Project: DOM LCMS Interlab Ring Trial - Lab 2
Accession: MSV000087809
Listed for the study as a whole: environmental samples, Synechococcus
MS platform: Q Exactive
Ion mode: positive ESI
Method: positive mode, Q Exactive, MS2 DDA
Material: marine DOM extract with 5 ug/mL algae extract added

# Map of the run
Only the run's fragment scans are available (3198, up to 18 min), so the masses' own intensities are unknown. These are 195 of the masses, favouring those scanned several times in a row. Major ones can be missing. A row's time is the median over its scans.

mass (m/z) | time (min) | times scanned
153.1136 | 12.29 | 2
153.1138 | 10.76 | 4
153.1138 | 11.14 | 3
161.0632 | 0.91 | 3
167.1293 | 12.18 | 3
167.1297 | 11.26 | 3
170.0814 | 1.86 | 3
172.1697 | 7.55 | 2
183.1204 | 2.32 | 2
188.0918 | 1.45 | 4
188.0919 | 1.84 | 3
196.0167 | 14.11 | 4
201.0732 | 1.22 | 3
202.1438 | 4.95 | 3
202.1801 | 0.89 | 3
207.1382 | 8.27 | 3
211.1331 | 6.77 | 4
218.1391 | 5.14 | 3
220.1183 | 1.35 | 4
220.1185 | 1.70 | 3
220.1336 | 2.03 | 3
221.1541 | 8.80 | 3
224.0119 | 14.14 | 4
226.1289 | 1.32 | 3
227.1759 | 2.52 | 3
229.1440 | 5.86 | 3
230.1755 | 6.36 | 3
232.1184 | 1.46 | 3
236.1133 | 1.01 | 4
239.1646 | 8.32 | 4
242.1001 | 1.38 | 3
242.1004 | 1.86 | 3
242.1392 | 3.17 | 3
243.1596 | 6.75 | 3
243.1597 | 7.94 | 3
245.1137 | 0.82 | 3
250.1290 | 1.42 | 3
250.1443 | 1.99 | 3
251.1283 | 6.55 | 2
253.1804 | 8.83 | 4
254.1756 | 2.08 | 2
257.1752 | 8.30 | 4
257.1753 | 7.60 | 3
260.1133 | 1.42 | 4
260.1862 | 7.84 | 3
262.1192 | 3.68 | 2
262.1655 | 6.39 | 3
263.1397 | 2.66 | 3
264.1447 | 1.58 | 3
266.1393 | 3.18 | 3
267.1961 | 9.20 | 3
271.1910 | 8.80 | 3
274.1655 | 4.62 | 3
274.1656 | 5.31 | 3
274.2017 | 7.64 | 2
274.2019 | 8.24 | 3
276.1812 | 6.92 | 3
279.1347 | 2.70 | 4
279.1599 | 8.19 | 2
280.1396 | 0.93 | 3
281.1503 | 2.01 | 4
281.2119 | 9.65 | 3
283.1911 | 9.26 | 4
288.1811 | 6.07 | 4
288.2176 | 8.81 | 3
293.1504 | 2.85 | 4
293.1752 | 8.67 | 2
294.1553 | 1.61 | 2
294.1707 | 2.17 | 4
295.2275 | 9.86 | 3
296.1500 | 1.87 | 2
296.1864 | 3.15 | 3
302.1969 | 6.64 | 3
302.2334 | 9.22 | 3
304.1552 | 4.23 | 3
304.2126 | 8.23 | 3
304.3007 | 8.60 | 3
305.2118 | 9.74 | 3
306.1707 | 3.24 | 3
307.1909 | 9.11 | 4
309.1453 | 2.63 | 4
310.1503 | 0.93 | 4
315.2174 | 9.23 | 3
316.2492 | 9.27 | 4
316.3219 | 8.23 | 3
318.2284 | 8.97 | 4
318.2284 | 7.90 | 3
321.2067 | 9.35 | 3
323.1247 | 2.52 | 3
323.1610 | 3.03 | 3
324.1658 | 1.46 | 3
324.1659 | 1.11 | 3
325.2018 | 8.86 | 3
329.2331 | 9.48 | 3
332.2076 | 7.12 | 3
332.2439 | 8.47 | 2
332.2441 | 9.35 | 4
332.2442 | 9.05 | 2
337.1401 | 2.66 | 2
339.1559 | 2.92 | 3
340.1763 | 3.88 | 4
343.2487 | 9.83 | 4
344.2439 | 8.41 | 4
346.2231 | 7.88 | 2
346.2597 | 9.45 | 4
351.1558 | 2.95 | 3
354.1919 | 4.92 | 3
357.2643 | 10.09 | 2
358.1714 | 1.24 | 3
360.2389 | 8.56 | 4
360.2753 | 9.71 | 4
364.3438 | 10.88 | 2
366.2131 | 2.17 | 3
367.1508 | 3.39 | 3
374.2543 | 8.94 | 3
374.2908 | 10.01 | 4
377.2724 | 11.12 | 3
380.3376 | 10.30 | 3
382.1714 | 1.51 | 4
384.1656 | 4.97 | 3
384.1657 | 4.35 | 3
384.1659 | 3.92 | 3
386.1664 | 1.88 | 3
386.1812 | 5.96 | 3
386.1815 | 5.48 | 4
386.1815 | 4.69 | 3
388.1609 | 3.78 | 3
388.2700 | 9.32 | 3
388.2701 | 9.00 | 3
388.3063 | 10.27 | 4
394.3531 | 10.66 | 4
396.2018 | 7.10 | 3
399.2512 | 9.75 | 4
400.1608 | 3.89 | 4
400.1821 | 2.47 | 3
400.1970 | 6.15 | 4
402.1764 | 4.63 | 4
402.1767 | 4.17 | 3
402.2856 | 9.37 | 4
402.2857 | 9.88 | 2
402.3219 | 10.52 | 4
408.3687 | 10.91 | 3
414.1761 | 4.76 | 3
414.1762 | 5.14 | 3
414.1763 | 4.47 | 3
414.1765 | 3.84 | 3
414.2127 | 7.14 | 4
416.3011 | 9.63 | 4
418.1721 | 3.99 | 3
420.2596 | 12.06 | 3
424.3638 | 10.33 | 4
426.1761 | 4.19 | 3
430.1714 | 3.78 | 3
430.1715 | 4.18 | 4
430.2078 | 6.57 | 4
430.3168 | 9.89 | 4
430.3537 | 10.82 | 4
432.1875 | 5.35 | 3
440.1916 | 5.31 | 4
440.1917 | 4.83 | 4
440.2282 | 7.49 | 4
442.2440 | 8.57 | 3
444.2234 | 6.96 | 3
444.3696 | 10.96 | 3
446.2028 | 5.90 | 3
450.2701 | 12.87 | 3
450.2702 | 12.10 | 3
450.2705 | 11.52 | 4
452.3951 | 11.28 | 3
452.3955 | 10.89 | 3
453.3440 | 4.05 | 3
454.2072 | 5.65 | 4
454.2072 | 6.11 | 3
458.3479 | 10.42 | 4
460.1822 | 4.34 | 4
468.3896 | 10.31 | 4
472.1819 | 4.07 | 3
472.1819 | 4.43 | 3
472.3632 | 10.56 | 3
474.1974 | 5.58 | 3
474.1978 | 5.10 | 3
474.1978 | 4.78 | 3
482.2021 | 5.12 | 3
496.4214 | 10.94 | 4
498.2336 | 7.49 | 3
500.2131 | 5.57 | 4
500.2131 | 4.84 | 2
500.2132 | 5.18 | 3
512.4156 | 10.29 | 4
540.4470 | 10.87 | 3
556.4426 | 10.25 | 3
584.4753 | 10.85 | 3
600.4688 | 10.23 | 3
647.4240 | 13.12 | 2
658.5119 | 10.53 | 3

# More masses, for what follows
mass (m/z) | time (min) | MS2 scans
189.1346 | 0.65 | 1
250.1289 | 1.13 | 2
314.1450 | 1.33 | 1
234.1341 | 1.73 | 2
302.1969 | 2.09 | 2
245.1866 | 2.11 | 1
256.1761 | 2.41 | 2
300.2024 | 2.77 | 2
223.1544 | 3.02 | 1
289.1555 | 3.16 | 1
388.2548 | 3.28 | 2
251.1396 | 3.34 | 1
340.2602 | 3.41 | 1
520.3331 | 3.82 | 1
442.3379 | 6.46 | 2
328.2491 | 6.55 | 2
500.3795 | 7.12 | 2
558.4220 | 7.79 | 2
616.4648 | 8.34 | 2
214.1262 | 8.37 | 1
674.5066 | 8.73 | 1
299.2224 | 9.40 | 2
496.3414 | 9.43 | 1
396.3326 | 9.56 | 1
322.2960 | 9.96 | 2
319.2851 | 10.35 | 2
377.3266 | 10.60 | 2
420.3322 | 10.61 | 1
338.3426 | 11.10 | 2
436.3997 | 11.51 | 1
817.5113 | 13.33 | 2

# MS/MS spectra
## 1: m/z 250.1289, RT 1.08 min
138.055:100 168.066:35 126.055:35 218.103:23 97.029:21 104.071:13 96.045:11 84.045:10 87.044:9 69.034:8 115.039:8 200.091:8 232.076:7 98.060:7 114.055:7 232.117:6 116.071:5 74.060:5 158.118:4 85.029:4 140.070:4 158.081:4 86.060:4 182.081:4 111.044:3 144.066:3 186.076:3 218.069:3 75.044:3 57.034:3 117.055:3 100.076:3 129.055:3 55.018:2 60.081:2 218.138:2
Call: Tentatively COC1OC(CO)C(OC)C(O)C1NC(C)=O or a related isomer (C10H19NO6, [M+H]+).
Fragment ions: m/z 69.034 C4H5O+; m/z 74.060 C3H8NO+; m/z 84.045 C4H6NO+; m/z 85.029 C4H5O2+; m/z 86.060 C4H8NO+; m/z 87.044 C4H7O2+; m/z 96.045 C5H6NO+; m/z 97.029 C5H5O2+; m/z 98.060 C5H8NO+; m/z 104.071 C4H10NO2+; m/z 114.055 C5H8NO2+; m/z 115.039 C5H7O3+; m/z 116.071 C5H10NO2+; m/z 126.055 C6H8NO2+; m/z 138.055 C7H8NO2+; m/z 140.070 C7H10NO2+; m/z 158.081 C7H12NO3+ (loss of C3H8O3); m/z 158.118 C8H16NO2+ (loss of C2H4O4); m/z 168.066 C8H10NO3+; m/z 200.091 C9H14NO4+; m/z 218.103 C9H16NO5+ (loss of CH4O)

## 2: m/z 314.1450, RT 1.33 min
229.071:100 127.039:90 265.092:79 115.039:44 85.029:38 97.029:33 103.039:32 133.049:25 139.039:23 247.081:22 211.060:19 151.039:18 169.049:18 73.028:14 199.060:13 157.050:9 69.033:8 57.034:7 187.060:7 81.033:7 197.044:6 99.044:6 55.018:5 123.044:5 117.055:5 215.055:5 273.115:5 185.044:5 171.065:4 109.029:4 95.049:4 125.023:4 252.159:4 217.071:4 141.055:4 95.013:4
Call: Tentatively COC(=O)C1(OC)CC(O)C(O)C(C(O)C(O)CO)O1 or a related isomer (C11H20O9, [M+NH4]+).
Possible structures for C11H20O9 [M+NH4]+ (probability): COC(=O)C1(OC)CC(O)C(O)C(C(O)C(O)CO)O1, p=0.20; other, p=0.80
Fragment ions: m/z 55.018 C3H3O+; m/z 57.034 C3H5O+; m/z 69.033 C4H5O+; m/z 73.028 C3H5O2+; m/z 81.033 C5H5O+; m/z 85.029 C4H5O2+; m/z 95.049 C6H7O+; m/z 97.029 C5H5O2+; m/z 99.044 C5H7O2+; m/z 103.039 C4H7O3+; m/z 109.029 C6H5O2+; m/z 115.039 C5H7O3+; m/z 117.055 C5H9O3+; m/z 123.044 C7H7O2+; m/z 125.023 C6H5O3+; m/z 127.039 C6H7O3+; m/z 133.049 C5H9O4+; m/z 139.039 C7H7O3+; m/z 151.039 C8H7O3+; m/z 157.050 C7H9O4+; m/z 169.049 C8H9O4+; m/z 171.065 C8H11O4+; m/z 185.044 C8H9O5+; m/z 187.060 C8H11O5+; m/z 197.044 C9H9O5+; m/z 199.060 C9H11O5+; m/z 211.060 C10H11O5+; m/z 215.055 C9H11O6+; m/z 229.071 C10H13O6+; m/z 247.081 C10H15O7+; m/z 265.092 C10H17O8+

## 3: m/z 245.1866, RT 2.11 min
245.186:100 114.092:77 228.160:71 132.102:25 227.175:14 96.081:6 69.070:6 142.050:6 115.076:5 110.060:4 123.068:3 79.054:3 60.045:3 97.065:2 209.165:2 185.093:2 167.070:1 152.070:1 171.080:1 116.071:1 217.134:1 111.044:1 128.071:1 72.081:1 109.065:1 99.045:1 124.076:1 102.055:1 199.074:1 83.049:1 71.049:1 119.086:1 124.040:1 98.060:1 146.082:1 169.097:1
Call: [M+H]+ of C12H24N2O3, probably N-(6-aminohexanoyl)-6-aminohexanoic acid, NCCCCCC(=O)NCCCCCC(=O)O.
Possible structures for C12H24N2O3 [M+H]+ (probability): N-(6-aminohexanoyl)-6-aminohexanoic acid, NCCCCCC(=O)NCCCCCC(=O)O, p=0.73; other, p=0.27
Fragment ions: m/z 69.070 C5H9+; m/z 79.054 C6H7+; m/z 96.081 C6H10N+; m/z 110.060 C6H8NO+; m/z 114.092 C6H12NO+ (*C(=O)CCCCCN); m/z 115.076 C6H11O2+ (*CCCCCC(=O)O); m/z 132.102 C6H14NO2+ (*NCCCCCC(=O)O); m/z 227.175 C12H23N2O2+ (loss of H2O); m/z 228.160 C12H22NO3+ (loss of NH3); m/z 245.186 C12H25N2O3+ precursor

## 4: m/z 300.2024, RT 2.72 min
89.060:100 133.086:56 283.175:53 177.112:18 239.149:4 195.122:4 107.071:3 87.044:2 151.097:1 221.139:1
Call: C12H26O7, seen as [M+NH4]+; assigned to Hexaethylene glycol, OCCOCCOCCOCCOCCOCCO.
Possible structures for C12H26O7 [M+NH4]+ (probability): Hexaethylene glycol, OCCOCCOCCOCCOCCOCCO, p=0.95; other, p=0.05
Fragment ions: m/z 89.060 C4H9O2+ (*CCOCCO); m/z 133.086 C6H13O3+ (*CCOCCOCCO); m/z 283.175 C12H27O7+ (loss of NH3)

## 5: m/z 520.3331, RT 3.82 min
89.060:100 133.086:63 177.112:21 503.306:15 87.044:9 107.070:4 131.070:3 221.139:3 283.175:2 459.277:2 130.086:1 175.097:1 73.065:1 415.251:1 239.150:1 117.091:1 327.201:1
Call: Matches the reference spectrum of undecaethylene glycol. Formula C22H46O12, ion [M+NH4]+, structure OCCOCCOCCOCCOCCOCCOCCOCCOCCOCCOCCO.
Fragment ions: m/z 73.065 C4H9O+; m/z 87.044 C4H7O2+; m/z 89.060 C4H9O2+ (*CCOCCO); m/z 131.070 C6H11O3+; m/z 133.086 C6H13O3+ (*CCOCCOCCO); m/z 175.097 C8H15O4+; m/z 177.112 C8H17O4+ (*CCOCCOCCOCCO); m/z 221.139 C10H21O5+ (*CCOCCOCCOCCOCCO); m/z 503.306 C22H47O12+ (loss of NH3)

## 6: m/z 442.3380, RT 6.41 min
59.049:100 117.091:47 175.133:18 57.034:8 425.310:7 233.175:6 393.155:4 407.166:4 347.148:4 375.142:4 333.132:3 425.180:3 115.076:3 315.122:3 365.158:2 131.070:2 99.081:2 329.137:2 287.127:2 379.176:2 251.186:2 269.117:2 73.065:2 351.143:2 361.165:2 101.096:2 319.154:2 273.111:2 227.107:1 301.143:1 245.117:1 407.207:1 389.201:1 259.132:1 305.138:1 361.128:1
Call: [M+NH4]+ of C21H44O8, probably PPG (7), CC(O)COC(C)COC(C)COC(C)COC(C)COC(C)COC(C)CO. Likely class: Organooxygen compounds.
Possible structures for C21H44O8 [M+NH4]+ (probability): PPG (7), CC(O)COC(C)COC(C)COC(C)COC(C)COC(C)COC(C)CO, p=0.84; CC(O)COCC(C)OCC(C)OCC(C)OCC(C)OCC(C)OCC(C)O, p=0.03; other, p=0.13
Fragment ions: m/z 57.034 C3H5O+; m/z 59.049 C3H7O+; m/z 117.091 C6H13O2+; m/z 175.133 C9H19O3+; m/z 233.175 C12H25O4+; m/z 425.310 C21H45O8+ (loss of NH3)

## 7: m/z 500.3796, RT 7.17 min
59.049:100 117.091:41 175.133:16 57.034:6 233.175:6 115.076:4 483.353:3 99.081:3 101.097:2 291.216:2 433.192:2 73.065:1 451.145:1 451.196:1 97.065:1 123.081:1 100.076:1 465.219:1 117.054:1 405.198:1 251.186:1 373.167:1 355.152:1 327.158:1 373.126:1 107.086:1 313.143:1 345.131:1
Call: [M+NH4]+ of C24H50O9, probably PPG (8), CC(O)COC(C)COC(C)COC(C)COC(C)COC(C)COC(C)COC(C)CO.
Possible structures for C24H50O9 [M+NH4]+ (probability): PPG (8), CC(O)COC(C)COC(C)COC(C)COC(C)COC(C)COC(C)COC(C)CO, p=0.72; CC(O)COC(C)COC(C)COC(C)COCC(C)OCC(C)OCC(C)OCC(C)O, p=0.06; other, p=0.22
Fragment ions: m/z 57.034 C3H5O+; m/z 59.049 C3H7O+; m/z 115.076 C6H11O2+; m/z 117.091 C6H13O2+; m/z 175.133 C9H19O3+; m/z 233.175 C12H25O4+

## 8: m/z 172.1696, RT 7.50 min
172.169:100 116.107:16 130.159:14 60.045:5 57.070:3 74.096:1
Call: [M+H]+ of C10H21NO, probably N,N-Dibutylacetamide, CCCCN(CCCC)C(C)=O.
Possible structures for C10H21NO [M+H]+ (probability): N,N-Dibutylacetamide, CCCCN(CCCC)C(C)=O, p=0.71; other, p=0.29
Fragment ions: m/z 57.070 C4H9+ (*CCCC); m/z 60.045 C2H6NO+; m/z 74.096 C4H12N+ (loss of C6H10O); m/z 116.107 C6H14NO+ (*N(CCCC)C(C)=O); m/z 130.159 C8H20N+ (loss of C2H2O); m/z 172.169 C10H22NO+ precursor

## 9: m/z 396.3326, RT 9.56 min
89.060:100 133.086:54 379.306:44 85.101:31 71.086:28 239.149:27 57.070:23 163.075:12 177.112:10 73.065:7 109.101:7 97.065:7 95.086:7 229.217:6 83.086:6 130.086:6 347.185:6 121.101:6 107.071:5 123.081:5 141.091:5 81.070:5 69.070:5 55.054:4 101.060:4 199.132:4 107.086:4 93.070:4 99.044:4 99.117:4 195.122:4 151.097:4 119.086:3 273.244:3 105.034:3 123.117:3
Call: Tentatively 2-[2-[2-[2-(2-decoxyethoxy)ethoxy]ethoxy]ethoxy]ethanol, CCCCCCCCCCOCCOCCOCCOCCOCCO or a related isomer (C20H42O6, [M+NH4]+).
Fragment ions: m/z 55.054 C4H7+; m/z 57.070 C4H9+; m/z 69.070 C5H9+; m/z 71.086 C5H11+; m/z 73.065 C4H9O+; m/z 81.070 C6H9+; m/z 83.086 C6H11+; m/z 85.101 C6H13+; m/z 89.060 C4H9O2+; m/z 95.086 C7H11+; m/z 97.065 C6H9O+; m/z 101.060 C5H9O2+; m/z 107.071 C4H11O3+; m/z 107.086 C8H11+; m/z 109.101 C8H13+; m/z 121.101 C9H13+; m/z 133.086 C6H13O3+; m/z 141.091 C8H13O2+; m/z 177.112 C8H17O4+; m/z 239.149 C10H23O6+; m/z 379.306 C20H43O6+ (loss of NH3)

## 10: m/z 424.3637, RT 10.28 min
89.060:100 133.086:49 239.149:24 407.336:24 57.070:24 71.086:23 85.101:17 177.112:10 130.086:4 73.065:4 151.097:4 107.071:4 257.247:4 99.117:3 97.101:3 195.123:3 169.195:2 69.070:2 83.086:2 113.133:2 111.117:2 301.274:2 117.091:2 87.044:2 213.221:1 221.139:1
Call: Likely Laureth-5, CCCCCCCCCCCCOCCOCCOCCOCCOCCO or a close isomer (C22H46O6, [M+NH4]+).
Fragment ions: m/z 57.070 C4H9+; m/z 71.086 C5H11+; m/z 73.065 C4H9O+; m/z 85.101 C6H13+; m/z 151.097 C6H15O4+; m/z 239.149 C10H23O6+; m/z 407.336 C22H47O6+ (loss of NH3)

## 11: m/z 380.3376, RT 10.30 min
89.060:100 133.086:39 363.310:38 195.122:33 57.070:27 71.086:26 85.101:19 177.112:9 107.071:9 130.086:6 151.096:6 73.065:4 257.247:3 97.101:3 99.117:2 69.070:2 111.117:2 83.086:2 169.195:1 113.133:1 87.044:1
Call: Likely 3,6,9,12-Tetraoxatetracosan-1-ol, CCCCCCCCCCCCOCCOCCOCCOCCO or a close isomer (C20H42O5, [M+NH4]+).
Fragment ions: m/z 57.070 C4H9+; m/z 71.086 C5H11+; m/z 85.101 C6H13+; m/z 107.071 C4H11O3+; m/z 151.096 C6H15O4+; m/z 195.122 C8H19O5+; m/z 363.310 C20H43O5+ (loss of NH3)

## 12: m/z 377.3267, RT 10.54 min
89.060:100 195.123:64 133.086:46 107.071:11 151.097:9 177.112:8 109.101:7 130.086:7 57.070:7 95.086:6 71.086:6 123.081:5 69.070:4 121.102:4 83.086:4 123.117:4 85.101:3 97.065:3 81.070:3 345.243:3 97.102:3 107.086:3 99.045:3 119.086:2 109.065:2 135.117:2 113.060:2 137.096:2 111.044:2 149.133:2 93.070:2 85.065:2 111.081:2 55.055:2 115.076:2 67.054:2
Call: Tentatively 2-[2-[2-(2-tridecoxyethoxy)ethoxy]ethoxy]ethanol, CCCCCCCCCCCCCOCCOCCOCCOCCO or a related isomer (C21H44O5, [M+H]+). Likely class: Organooxygen compounds.
Fragment ions: m/z 57.070 C4H9+; m/z 69.070 C5H9+; m/z 71.086 C5H11+; m/z 95.086 C7H11+; m/z 107.071 C4H11O3+; m/z 109.101 C8H13+; m/z 121.102 C9H13+; m/z 151.097 C6H15O4+; m/z 195.123 C8H19O5+

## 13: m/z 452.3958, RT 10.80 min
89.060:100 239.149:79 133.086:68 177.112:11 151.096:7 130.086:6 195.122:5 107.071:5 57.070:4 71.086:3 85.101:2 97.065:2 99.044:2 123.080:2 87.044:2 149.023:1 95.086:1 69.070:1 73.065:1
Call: Likely CCCCCCCCCCCCCCOCCOCCOCCOCCOCCO or a close isomer (C24H50O6, [M+NH4]+). Likely class: Organooxygen compounds.
Fragment ions: m/z 107.071 C4H11O3+; m/z 151.096 C6H15O4+; m/z 195.122 C8H19O5+; m/z 239.149 C10H23O6+

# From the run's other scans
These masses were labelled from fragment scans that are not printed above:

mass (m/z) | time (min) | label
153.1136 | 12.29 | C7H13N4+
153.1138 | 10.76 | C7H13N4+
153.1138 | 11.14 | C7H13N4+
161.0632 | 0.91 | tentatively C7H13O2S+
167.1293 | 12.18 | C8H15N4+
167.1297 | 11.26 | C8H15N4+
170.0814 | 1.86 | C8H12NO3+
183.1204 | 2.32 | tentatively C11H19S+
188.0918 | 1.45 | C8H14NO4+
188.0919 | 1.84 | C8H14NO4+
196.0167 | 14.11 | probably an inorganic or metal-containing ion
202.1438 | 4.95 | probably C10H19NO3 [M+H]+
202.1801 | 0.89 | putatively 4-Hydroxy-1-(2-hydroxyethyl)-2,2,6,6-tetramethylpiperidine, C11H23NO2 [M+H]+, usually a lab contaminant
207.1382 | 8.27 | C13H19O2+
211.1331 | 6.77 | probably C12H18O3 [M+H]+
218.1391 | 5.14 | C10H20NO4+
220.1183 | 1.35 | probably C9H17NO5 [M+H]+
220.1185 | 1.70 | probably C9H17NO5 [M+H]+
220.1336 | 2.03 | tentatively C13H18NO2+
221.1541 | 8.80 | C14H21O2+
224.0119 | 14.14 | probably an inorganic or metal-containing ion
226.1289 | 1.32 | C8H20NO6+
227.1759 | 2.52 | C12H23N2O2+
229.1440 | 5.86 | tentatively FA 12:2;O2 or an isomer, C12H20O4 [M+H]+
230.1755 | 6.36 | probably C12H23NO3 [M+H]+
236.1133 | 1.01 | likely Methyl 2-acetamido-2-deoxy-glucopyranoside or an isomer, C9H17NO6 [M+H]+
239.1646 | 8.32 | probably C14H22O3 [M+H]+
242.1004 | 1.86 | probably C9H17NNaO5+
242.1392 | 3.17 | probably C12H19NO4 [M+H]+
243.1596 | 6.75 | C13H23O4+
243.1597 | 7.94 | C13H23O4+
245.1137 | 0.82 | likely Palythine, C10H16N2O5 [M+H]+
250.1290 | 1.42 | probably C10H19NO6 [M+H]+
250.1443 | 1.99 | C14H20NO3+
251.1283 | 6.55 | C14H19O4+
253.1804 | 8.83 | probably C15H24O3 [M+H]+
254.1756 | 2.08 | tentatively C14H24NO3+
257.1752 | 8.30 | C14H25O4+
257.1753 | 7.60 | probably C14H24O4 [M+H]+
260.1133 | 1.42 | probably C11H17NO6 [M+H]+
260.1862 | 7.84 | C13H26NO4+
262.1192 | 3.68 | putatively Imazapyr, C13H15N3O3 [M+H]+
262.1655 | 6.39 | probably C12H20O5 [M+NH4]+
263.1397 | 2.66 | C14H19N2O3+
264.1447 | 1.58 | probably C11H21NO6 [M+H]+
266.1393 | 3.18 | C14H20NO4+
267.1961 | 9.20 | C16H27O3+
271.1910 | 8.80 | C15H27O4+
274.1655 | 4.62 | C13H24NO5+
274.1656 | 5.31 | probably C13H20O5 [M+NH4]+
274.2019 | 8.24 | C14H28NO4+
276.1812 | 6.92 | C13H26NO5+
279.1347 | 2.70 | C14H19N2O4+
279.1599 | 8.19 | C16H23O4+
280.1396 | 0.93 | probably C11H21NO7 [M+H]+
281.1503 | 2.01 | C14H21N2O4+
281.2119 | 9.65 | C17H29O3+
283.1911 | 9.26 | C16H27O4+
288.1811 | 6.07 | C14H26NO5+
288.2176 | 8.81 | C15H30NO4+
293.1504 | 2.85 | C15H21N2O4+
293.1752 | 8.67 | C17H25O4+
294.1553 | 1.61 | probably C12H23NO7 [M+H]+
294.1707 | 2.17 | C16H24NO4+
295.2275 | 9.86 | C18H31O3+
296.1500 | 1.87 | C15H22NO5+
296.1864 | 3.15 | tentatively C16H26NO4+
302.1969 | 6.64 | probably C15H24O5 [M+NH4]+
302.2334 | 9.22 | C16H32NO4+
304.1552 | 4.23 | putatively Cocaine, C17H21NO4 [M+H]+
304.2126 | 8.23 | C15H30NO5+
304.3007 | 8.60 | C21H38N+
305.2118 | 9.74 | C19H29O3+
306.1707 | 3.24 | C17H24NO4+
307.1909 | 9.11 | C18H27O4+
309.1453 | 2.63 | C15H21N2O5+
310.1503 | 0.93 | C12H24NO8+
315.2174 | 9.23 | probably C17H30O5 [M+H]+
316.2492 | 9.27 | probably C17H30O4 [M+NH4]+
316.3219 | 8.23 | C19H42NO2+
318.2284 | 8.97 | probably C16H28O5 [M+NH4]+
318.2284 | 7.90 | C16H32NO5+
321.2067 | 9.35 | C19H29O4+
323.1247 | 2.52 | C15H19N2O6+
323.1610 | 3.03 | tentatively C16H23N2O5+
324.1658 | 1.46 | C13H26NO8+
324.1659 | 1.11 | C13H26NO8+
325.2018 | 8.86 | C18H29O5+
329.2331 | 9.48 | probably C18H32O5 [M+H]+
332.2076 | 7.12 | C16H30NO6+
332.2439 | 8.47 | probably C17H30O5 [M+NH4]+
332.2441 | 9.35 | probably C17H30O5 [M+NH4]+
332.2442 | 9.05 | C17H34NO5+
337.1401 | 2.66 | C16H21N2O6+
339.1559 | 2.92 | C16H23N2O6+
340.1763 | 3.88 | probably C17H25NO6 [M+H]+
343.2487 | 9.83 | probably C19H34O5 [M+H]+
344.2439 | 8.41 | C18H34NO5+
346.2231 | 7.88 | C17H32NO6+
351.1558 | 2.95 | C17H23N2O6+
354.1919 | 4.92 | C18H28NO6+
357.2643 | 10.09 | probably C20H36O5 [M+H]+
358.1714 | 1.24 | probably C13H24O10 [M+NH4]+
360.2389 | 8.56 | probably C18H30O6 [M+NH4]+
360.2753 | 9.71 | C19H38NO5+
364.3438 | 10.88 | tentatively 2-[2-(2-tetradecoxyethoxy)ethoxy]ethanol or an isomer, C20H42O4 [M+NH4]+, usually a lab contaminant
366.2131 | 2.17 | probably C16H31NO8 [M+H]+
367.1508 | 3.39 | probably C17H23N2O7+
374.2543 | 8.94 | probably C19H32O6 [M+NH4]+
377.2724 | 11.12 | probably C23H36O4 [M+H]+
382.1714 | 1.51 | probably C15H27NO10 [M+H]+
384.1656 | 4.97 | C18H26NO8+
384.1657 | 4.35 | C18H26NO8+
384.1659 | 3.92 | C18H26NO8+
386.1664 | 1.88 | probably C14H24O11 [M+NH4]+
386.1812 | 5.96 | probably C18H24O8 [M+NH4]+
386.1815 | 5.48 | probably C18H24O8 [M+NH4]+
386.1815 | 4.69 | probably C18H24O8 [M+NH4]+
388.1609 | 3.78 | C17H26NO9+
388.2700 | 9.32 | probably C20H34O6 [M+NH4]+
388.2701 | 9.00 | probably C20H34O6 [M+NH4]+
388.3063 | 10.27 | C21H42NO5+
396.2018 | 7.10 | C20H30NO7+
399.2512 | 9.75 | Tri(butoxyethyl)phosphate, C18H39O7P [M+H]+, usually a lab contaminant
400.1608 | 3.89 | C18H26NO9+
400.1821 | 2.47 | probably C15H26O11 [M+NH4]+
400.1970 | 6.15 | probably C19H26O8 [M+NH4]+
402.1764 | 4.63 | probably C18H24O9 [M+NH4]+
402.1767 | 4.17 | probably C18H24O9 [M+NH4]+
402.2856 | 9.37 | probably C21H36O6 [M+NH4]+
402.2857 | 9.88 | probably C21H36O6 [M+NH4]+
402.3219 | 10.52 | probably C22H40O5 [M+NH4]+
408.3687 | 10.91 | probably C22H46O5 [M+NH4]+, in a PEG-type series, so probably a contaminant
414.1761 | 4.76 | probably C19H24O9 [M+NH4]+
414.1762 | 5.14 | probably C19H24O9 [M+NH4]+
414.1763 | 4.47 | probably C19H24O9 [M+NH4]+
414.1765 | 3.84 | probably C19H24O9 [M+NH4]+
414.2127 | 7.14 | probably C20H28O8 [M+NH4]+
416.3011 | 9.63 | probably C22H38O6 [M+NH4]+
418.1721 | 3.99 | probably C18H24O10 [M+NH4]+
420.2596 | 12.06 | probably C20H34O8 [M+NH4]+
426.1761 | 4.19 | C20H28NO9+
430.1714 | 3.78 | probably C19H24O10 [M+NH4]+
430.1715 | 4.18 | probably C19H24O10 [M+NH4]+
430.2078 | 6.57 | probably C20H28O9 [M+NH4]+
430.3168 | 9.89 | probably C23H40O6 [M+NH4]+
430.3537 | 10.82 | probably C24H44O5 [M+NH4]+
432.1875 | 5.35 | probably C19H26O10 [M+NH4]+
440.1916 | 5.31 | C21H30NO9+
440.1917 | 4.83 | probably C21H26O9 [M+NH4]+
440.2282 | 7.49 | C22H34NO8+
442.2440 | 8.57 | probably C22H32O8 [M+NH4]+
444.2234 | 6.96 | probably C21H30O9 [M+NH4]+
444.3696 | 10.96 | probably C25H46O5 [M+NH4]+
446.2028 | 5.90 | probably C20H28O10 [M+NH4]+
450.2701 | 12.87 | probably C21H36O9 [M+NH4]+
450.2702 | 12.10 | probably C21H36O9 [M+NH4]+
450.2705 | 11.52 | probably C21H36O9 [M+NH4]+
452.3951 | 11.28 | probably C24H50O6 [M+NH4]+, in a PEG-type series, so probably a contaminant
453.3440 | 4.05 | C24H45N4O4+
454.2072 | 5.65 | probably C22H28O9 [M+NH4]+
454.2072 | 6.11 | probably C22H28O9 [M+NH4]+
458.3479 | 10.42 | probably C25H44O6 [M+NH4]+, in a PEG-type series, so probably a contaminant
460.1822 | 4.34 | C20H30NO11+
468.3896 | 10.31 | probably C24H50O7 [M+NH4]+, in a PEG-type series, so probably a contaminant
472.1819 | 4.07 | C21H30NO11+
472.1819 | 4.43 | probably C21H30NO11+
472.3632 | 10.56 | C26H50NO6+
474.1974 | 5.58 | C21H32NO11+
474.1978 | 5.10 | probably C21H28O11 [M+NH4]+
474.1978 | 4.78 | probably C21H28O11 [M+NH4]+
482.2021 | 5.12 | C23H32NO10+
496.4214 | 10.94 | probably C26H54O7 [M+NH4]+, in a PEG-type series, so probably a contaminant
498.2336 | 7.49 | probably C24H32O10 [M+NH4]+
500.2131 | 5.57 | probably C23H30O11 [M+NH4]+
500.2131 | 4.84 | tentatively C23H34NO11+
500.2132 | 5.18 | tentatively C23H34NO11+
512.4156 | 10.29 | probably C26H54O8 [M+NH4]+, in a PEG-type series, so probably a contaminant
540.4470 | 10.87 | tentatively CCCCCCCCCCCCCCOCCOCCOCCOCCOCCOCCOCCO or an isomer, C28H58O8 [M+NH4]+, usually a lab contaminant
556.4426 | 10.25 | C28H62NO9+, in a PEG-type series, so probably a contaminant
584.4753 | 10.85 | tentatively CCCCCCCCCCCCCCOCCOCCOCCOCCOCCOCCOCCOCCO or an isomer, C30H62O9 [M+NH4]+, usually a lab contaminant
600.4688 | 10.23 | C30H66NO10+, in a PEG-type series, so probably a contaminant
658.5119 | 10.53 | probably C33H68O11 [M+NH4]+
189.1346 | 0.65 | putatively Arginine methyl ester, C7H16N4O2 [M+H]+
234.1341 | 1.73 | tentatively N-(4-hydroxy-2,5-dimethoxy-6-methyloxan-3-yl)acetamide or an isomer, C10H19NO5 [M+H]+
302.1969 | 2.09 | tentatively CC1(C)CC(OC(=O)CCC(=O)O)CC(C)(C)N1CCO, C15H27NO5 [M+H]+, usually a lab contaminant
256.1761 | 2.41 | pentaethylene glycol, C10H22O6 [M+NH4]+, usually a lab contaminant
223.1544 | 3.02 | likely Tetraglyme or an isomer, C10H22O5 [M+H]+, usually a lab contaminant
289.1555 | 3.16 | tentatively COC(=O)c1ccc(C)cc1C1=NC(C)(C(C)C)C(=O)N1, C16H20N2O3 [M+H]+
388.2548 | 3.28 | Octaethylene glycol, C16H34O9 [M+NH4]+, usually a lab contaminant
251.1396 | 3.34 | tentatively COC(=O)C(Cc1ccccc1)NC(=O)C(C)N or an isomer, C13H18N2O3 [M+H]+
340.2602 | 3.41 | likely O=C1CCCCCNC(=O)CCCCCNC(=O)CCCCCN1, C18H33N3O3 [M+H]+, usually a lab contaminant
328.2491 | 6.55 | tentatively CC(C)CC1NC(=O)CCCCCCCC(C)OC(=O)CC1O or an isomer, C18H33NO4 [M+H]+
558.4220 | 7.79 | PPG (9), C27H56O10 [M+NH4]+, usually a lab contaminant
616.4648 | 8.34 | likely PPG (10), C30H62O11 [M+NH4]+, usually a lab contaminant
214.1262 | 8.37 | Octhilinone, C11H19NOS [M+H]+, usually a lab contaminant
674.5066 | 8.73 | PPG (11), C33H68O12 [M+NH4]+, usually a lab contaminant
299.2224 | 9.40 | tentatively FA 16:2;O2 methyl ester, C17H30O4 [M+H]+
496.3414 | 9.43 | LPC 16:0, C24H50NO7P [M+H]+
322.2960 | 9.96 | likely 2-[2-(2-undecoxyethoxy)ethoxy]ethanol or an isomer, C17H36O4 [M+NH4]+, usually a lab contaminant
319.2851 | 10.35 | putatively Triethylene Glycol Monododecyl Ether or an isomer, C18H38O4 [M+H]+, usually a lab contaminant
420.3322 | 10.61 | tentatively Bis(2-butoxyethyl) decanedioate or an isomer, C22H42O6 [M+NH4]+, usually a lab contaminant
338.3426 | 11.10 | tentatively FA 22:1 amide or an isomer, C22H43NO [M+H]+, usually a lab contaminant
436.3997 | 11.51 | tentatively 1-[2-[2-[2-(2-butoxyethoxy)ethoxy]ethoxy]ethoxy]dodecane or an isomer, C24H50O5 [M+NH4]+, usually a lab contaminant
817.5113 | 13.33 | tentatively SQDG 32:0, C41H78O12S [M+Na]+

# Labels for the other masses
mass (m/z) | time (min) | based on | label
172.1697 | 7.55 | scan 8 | likely N,N-Dibutylacetamide, C10H21NO [M+H]+, usually a lab contaminant
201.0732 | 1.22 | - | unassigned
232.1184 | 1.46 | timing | probably [M+H-H2O]+ of the molecule that gives 250.1290 (C10H19NO6)
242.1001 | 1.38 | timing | probably [M+Na]+ of the molecule that gives 220.1183 (C9H17NO5)
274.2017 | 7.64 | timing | probably [M+NH4]+ of the molecule that gives 257.1753 (C14H24O4)
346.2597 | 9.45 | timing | probably [M+NH4]+ of the molecule that gives 329.2331 (C18H32O5)
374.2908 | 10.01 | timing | probably [M+NH4]+ of the molecule that gives 357.2643 (C20H36O5)
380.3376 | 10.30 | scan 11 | likely 3,6,9,12-Tetraoxatetracosan-1-ol or an isomer, C20H42O5 [M+NH4]+, usually a lab contaminant
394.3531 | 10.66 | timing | probably [M+NH4]+ of the molecule that gives 377.3266 (C21H44O5), usually a lab contaminant
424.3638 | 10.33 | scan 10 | likely Laureth-5 or an isomer, C22H46O6 [M+NH4]+, usually a lab contaminant
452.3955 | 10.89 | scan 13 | likely CCCCCCCCCCCCCCOCCOCCOCCOCCOCCO or an isomer, C24H50O6 [M+NH4]+, usually a lab contaminant
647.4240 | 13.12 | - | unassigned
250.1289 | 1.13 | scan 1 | tentatively COC1OC(CO)C(OC)C(O)C1NC(C)=O or an isomer, C10H19NO6 [M+H]+
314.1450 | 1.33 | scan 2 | tentatively COC(=O)C1(OC)CC(O)C(O)C(C(O)C(O)CO)O1 or an isomer, C11H20O9 [M+NH4]+
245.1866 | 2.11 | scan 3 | likely N-(6-aminohexanoyl)-6-aminohexanoic acid, C12H24N2O3 [M+H]+, usually a lab contaminant
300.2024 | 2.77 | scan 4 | Hexaethylene glycol, C12H26O7 [M+NH4]+, usually a lab contaminant
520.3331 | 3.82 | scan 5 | putatively undecaethylene glycol, C22H46O12 [M+NH4]+, usually a lab contaminant
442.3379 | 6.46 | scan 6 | likely PPG (7), C21H44O8 [M+NH4]+, usually a lab contaminant
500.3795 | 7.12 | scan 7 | likely PPG (8), C24H50O9 [M+NH4]+, usually a lab contaminant
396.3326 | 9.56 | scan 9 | tentatively 2-[2-[2-[2-(2-decoxyethoxy)ethoxy]ethoxy]ethoxy]ethanol or an isomer, C20H42O6 [M+NH4]+, usually a lab contaminant
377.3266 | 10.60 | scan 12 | tentatively 2-[2-[2-(2-tridecoxyethoxy)ethoxy]ethoxy]ethanol or an isomer, C21H44O5 [M+H]+, usually a lab contaminant

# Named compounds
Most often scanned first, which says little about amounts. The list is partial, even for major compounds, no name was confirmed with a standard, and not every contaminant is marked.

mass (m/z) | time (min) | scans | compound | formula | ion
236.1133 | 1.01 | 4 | likely Methyl 2-acetamido-2-deoxy-glucopyranoside or an isomer | C9H17NO6 | [M+H]+
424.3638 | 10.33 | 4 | likely Laureth-5 or an isomer, usually a lab contaminant | C22H46O6 | [M+NH4]+
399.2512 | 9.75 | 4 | Tri(butoxyethyl)phosphate, usually a lab contaminant | C18H39O7P | [M+H]+
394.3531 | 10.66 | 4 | tentatively 2-[2-[2-(2-tridecoxyethoxy)ethoxy]ethoxy]ethanol or an isomer, usually a lab contaminant | C21H44O5 | probably [M+NH4]+
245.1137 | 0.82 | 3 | likely Palythine | C10H16N2O5 | [M+H]+
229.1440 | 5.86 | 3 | tentatively FA 12:2;O2 or an isomer | C12H20O4 | [M+H]+
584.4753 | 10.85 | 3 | tentatively CCCCCCCCCCCCCCOCCOCCOCCOCCOCCOCCOCCOCCO or an isomer, usually a lab contaminant | C30H62O9 | [M+NH4]+
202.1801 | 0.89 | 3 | putatively 4-Hydroxy-1-(2-hydroxyethyl)-2,2,6,6-tetramethylpiperidine, usually a lab contaminant | C11H23NO2 | [M+H]+
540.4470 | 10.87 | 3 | tentatively CCCCCCCCCCCCCCOCCOCCOCCOCCOCCOCCOCCO or an isomer, usually a lab contaminant | C28H58O8 | [M+NH4]+
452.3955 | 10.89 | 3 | likely CCCCCCCCCCCCCCOCCOCCOCCOCCOCCO or an isomer, usually a lab contaminant | C24H50O6 | [M+NH4]+
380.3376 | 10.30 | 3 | likely 3,6,9,12-Tetraoxatetracosan-1-ol or an isomer, usually a lab contaminant | C20H42O5 | [M+NH4]+
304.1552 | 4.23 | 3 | putatively Cocaine | C17H21NO4 | [M+H]+
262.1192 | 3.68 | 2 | putatively Imazapyr | C13H15N3O3 | [M+H]+
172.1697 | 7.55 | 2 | likely N,N-Dibutylacetamide, usually a lab contaminant | C10H21NO | [M+H]+
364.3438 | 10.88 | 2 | tentatively 2-[2-(2-tetradecoxyethoxy)ethoxy]ethanol or an isomer, usually a lab contaminant | C20H42O4 | [M+NH4]+
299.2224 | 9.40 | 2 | tentatively FA 16:2;O2 methyl ester | C17H30O4 | [M+H]+
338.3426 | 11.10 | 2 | tentatively FA 22:1 amide or an isomer, usually a lab contaminant | C22H43NO | [M+H]+
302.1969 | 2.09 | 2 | tentatively CC1(C)CC(OC(=O)CCC(=O)O)CC(C)(C)N1CCO, usually a lab contaminant | C15H27NO5 | [M+H]+
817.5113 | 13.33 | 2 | tentatively SQDG 32:0 | C41H78O12S | [M+Na]+
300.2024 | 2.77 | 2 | Hexaethylene glycol, usually a lab contaminant | C12H26O7 | [M+NH4]+
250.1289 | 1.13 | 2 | tentatively COC1OC(CO)C(OC)C(O)C1NC(C)=O or an isomer | C10H19NO6 | [M+H]+
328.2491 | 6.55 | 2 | tentatively CC(C)CC1NC(=O)CCCCCCCC(C)OC(=O)CC1O or an isomer | C18H33NO4 | [M+H]+
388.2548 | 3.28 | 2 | Octaethylene glycol, usually a lab contaminant | C16H34O9 | [M+NH4]+
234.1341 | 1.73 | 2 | tentatively N-(4-hydroxy-2,5-dimethoxy-6-methyloxan-3-yl)acetamide or an isomer | C10H19NO5 | [M+H]+
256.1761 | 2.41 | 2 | pentaethylene glycol, usually a lab contaminant | C10H22O6 | [M+NH4]+
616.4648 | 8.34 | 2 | likely PPG (10), usually a lab contaminant | C30H62O11 | [M+NH4]+
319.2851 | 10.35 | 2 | putatively Triethylene Glycol Monododecyl Ether or an isomer, usually a lab contaminant | C18H38O4 | [M+H]+
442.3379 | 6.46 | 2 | likely PPG (7), usually a lab contaminant | C21H44O8 | [M+NH4]+
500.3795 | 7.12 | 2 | likely PPG (8), usually a lab contaminant | C24H50O9 | [M+NH4]+
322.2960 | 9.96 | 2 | likely 2-[2-(2-undecoxyethoxy)ethoxy]ethanol or an isomer, usually a lab contaminant | C17H36O4 | [M+NH4]+
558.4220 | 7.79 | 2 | PPG (9), usually a lab contaminant | C27H56O10 | [M+NH4]+
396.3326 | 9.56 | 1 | tentatively 2-[2-[2-[2-(2-decoxyethoxy)ethoxy]ethoxy]ethoxy]ethanol or an isomer, usually a lab contaminant | C20H42O6 | [M+NH4]+
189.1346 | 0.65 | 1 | putatively Arginine methyl ester | C7H16N4O2 | [M+H]+
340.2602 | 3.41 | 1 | likely O=C1CCCCCNC(=O)CCCCCNC(=O)CCCCCN1, usually a lab contaminant | C18H33N3O3 | [M+H]+
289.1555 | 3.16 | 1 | tentatively COC(=O)c1ccc(C)cc1C1=NC(C)(C(C)C)C(=O)N1 | C16H20N2O3 | [M+H]+
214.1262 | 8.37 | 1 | Octhilinone, usually a lab contaminant | C11H19NOS | [M+H]+
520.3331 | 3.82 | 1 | putatively undecaethylene glycol, usually a lab contaminant | C22H46O12 | [M+NH4]+
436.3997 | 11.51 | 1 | tentatively 1-[2-[2-[2-(2-butoxyethoxy)ethoxy]ethoxy]ethoxy]dodecane or an isomer, usually a lab contaminant | C24H50O5 | [M+NH4]+
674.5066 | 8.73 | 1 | PPG (11), usually a lab contaminant | C33H68O12 | [M+NH4]+
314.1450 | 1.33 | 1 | tentatively COC(=O)C1(OC)CC(O)C(O)C(C(O)C(O)CO)O1 or an isomer | C11H20O9 | [M+NH4]+
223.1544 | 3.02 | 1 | likely Tetraglyme or an isomer, usually a lab contaminant | C10H22O5 | [M+H]+
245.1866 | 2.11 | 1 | likely N-(6-aminohexanoyl)-6-aminohexanoic acid, usually a lab contaminant | C12H24N2O3 | [M+H]+
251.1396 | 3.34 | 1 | tentatively COC(=O)C(Cc1ccccc1)NC(=O)C(C)N or an isomer | C13H18N2O3 | [M+H]+
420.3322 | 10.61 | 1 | tentatively Bis(2-butoxyethyl) decanedioate or an isomer, usually a lab contaminant | C22H42O6 | [M+NH4]+
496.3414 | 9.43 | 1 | LPC 16:0 | C24H50NO7P | [M+H]+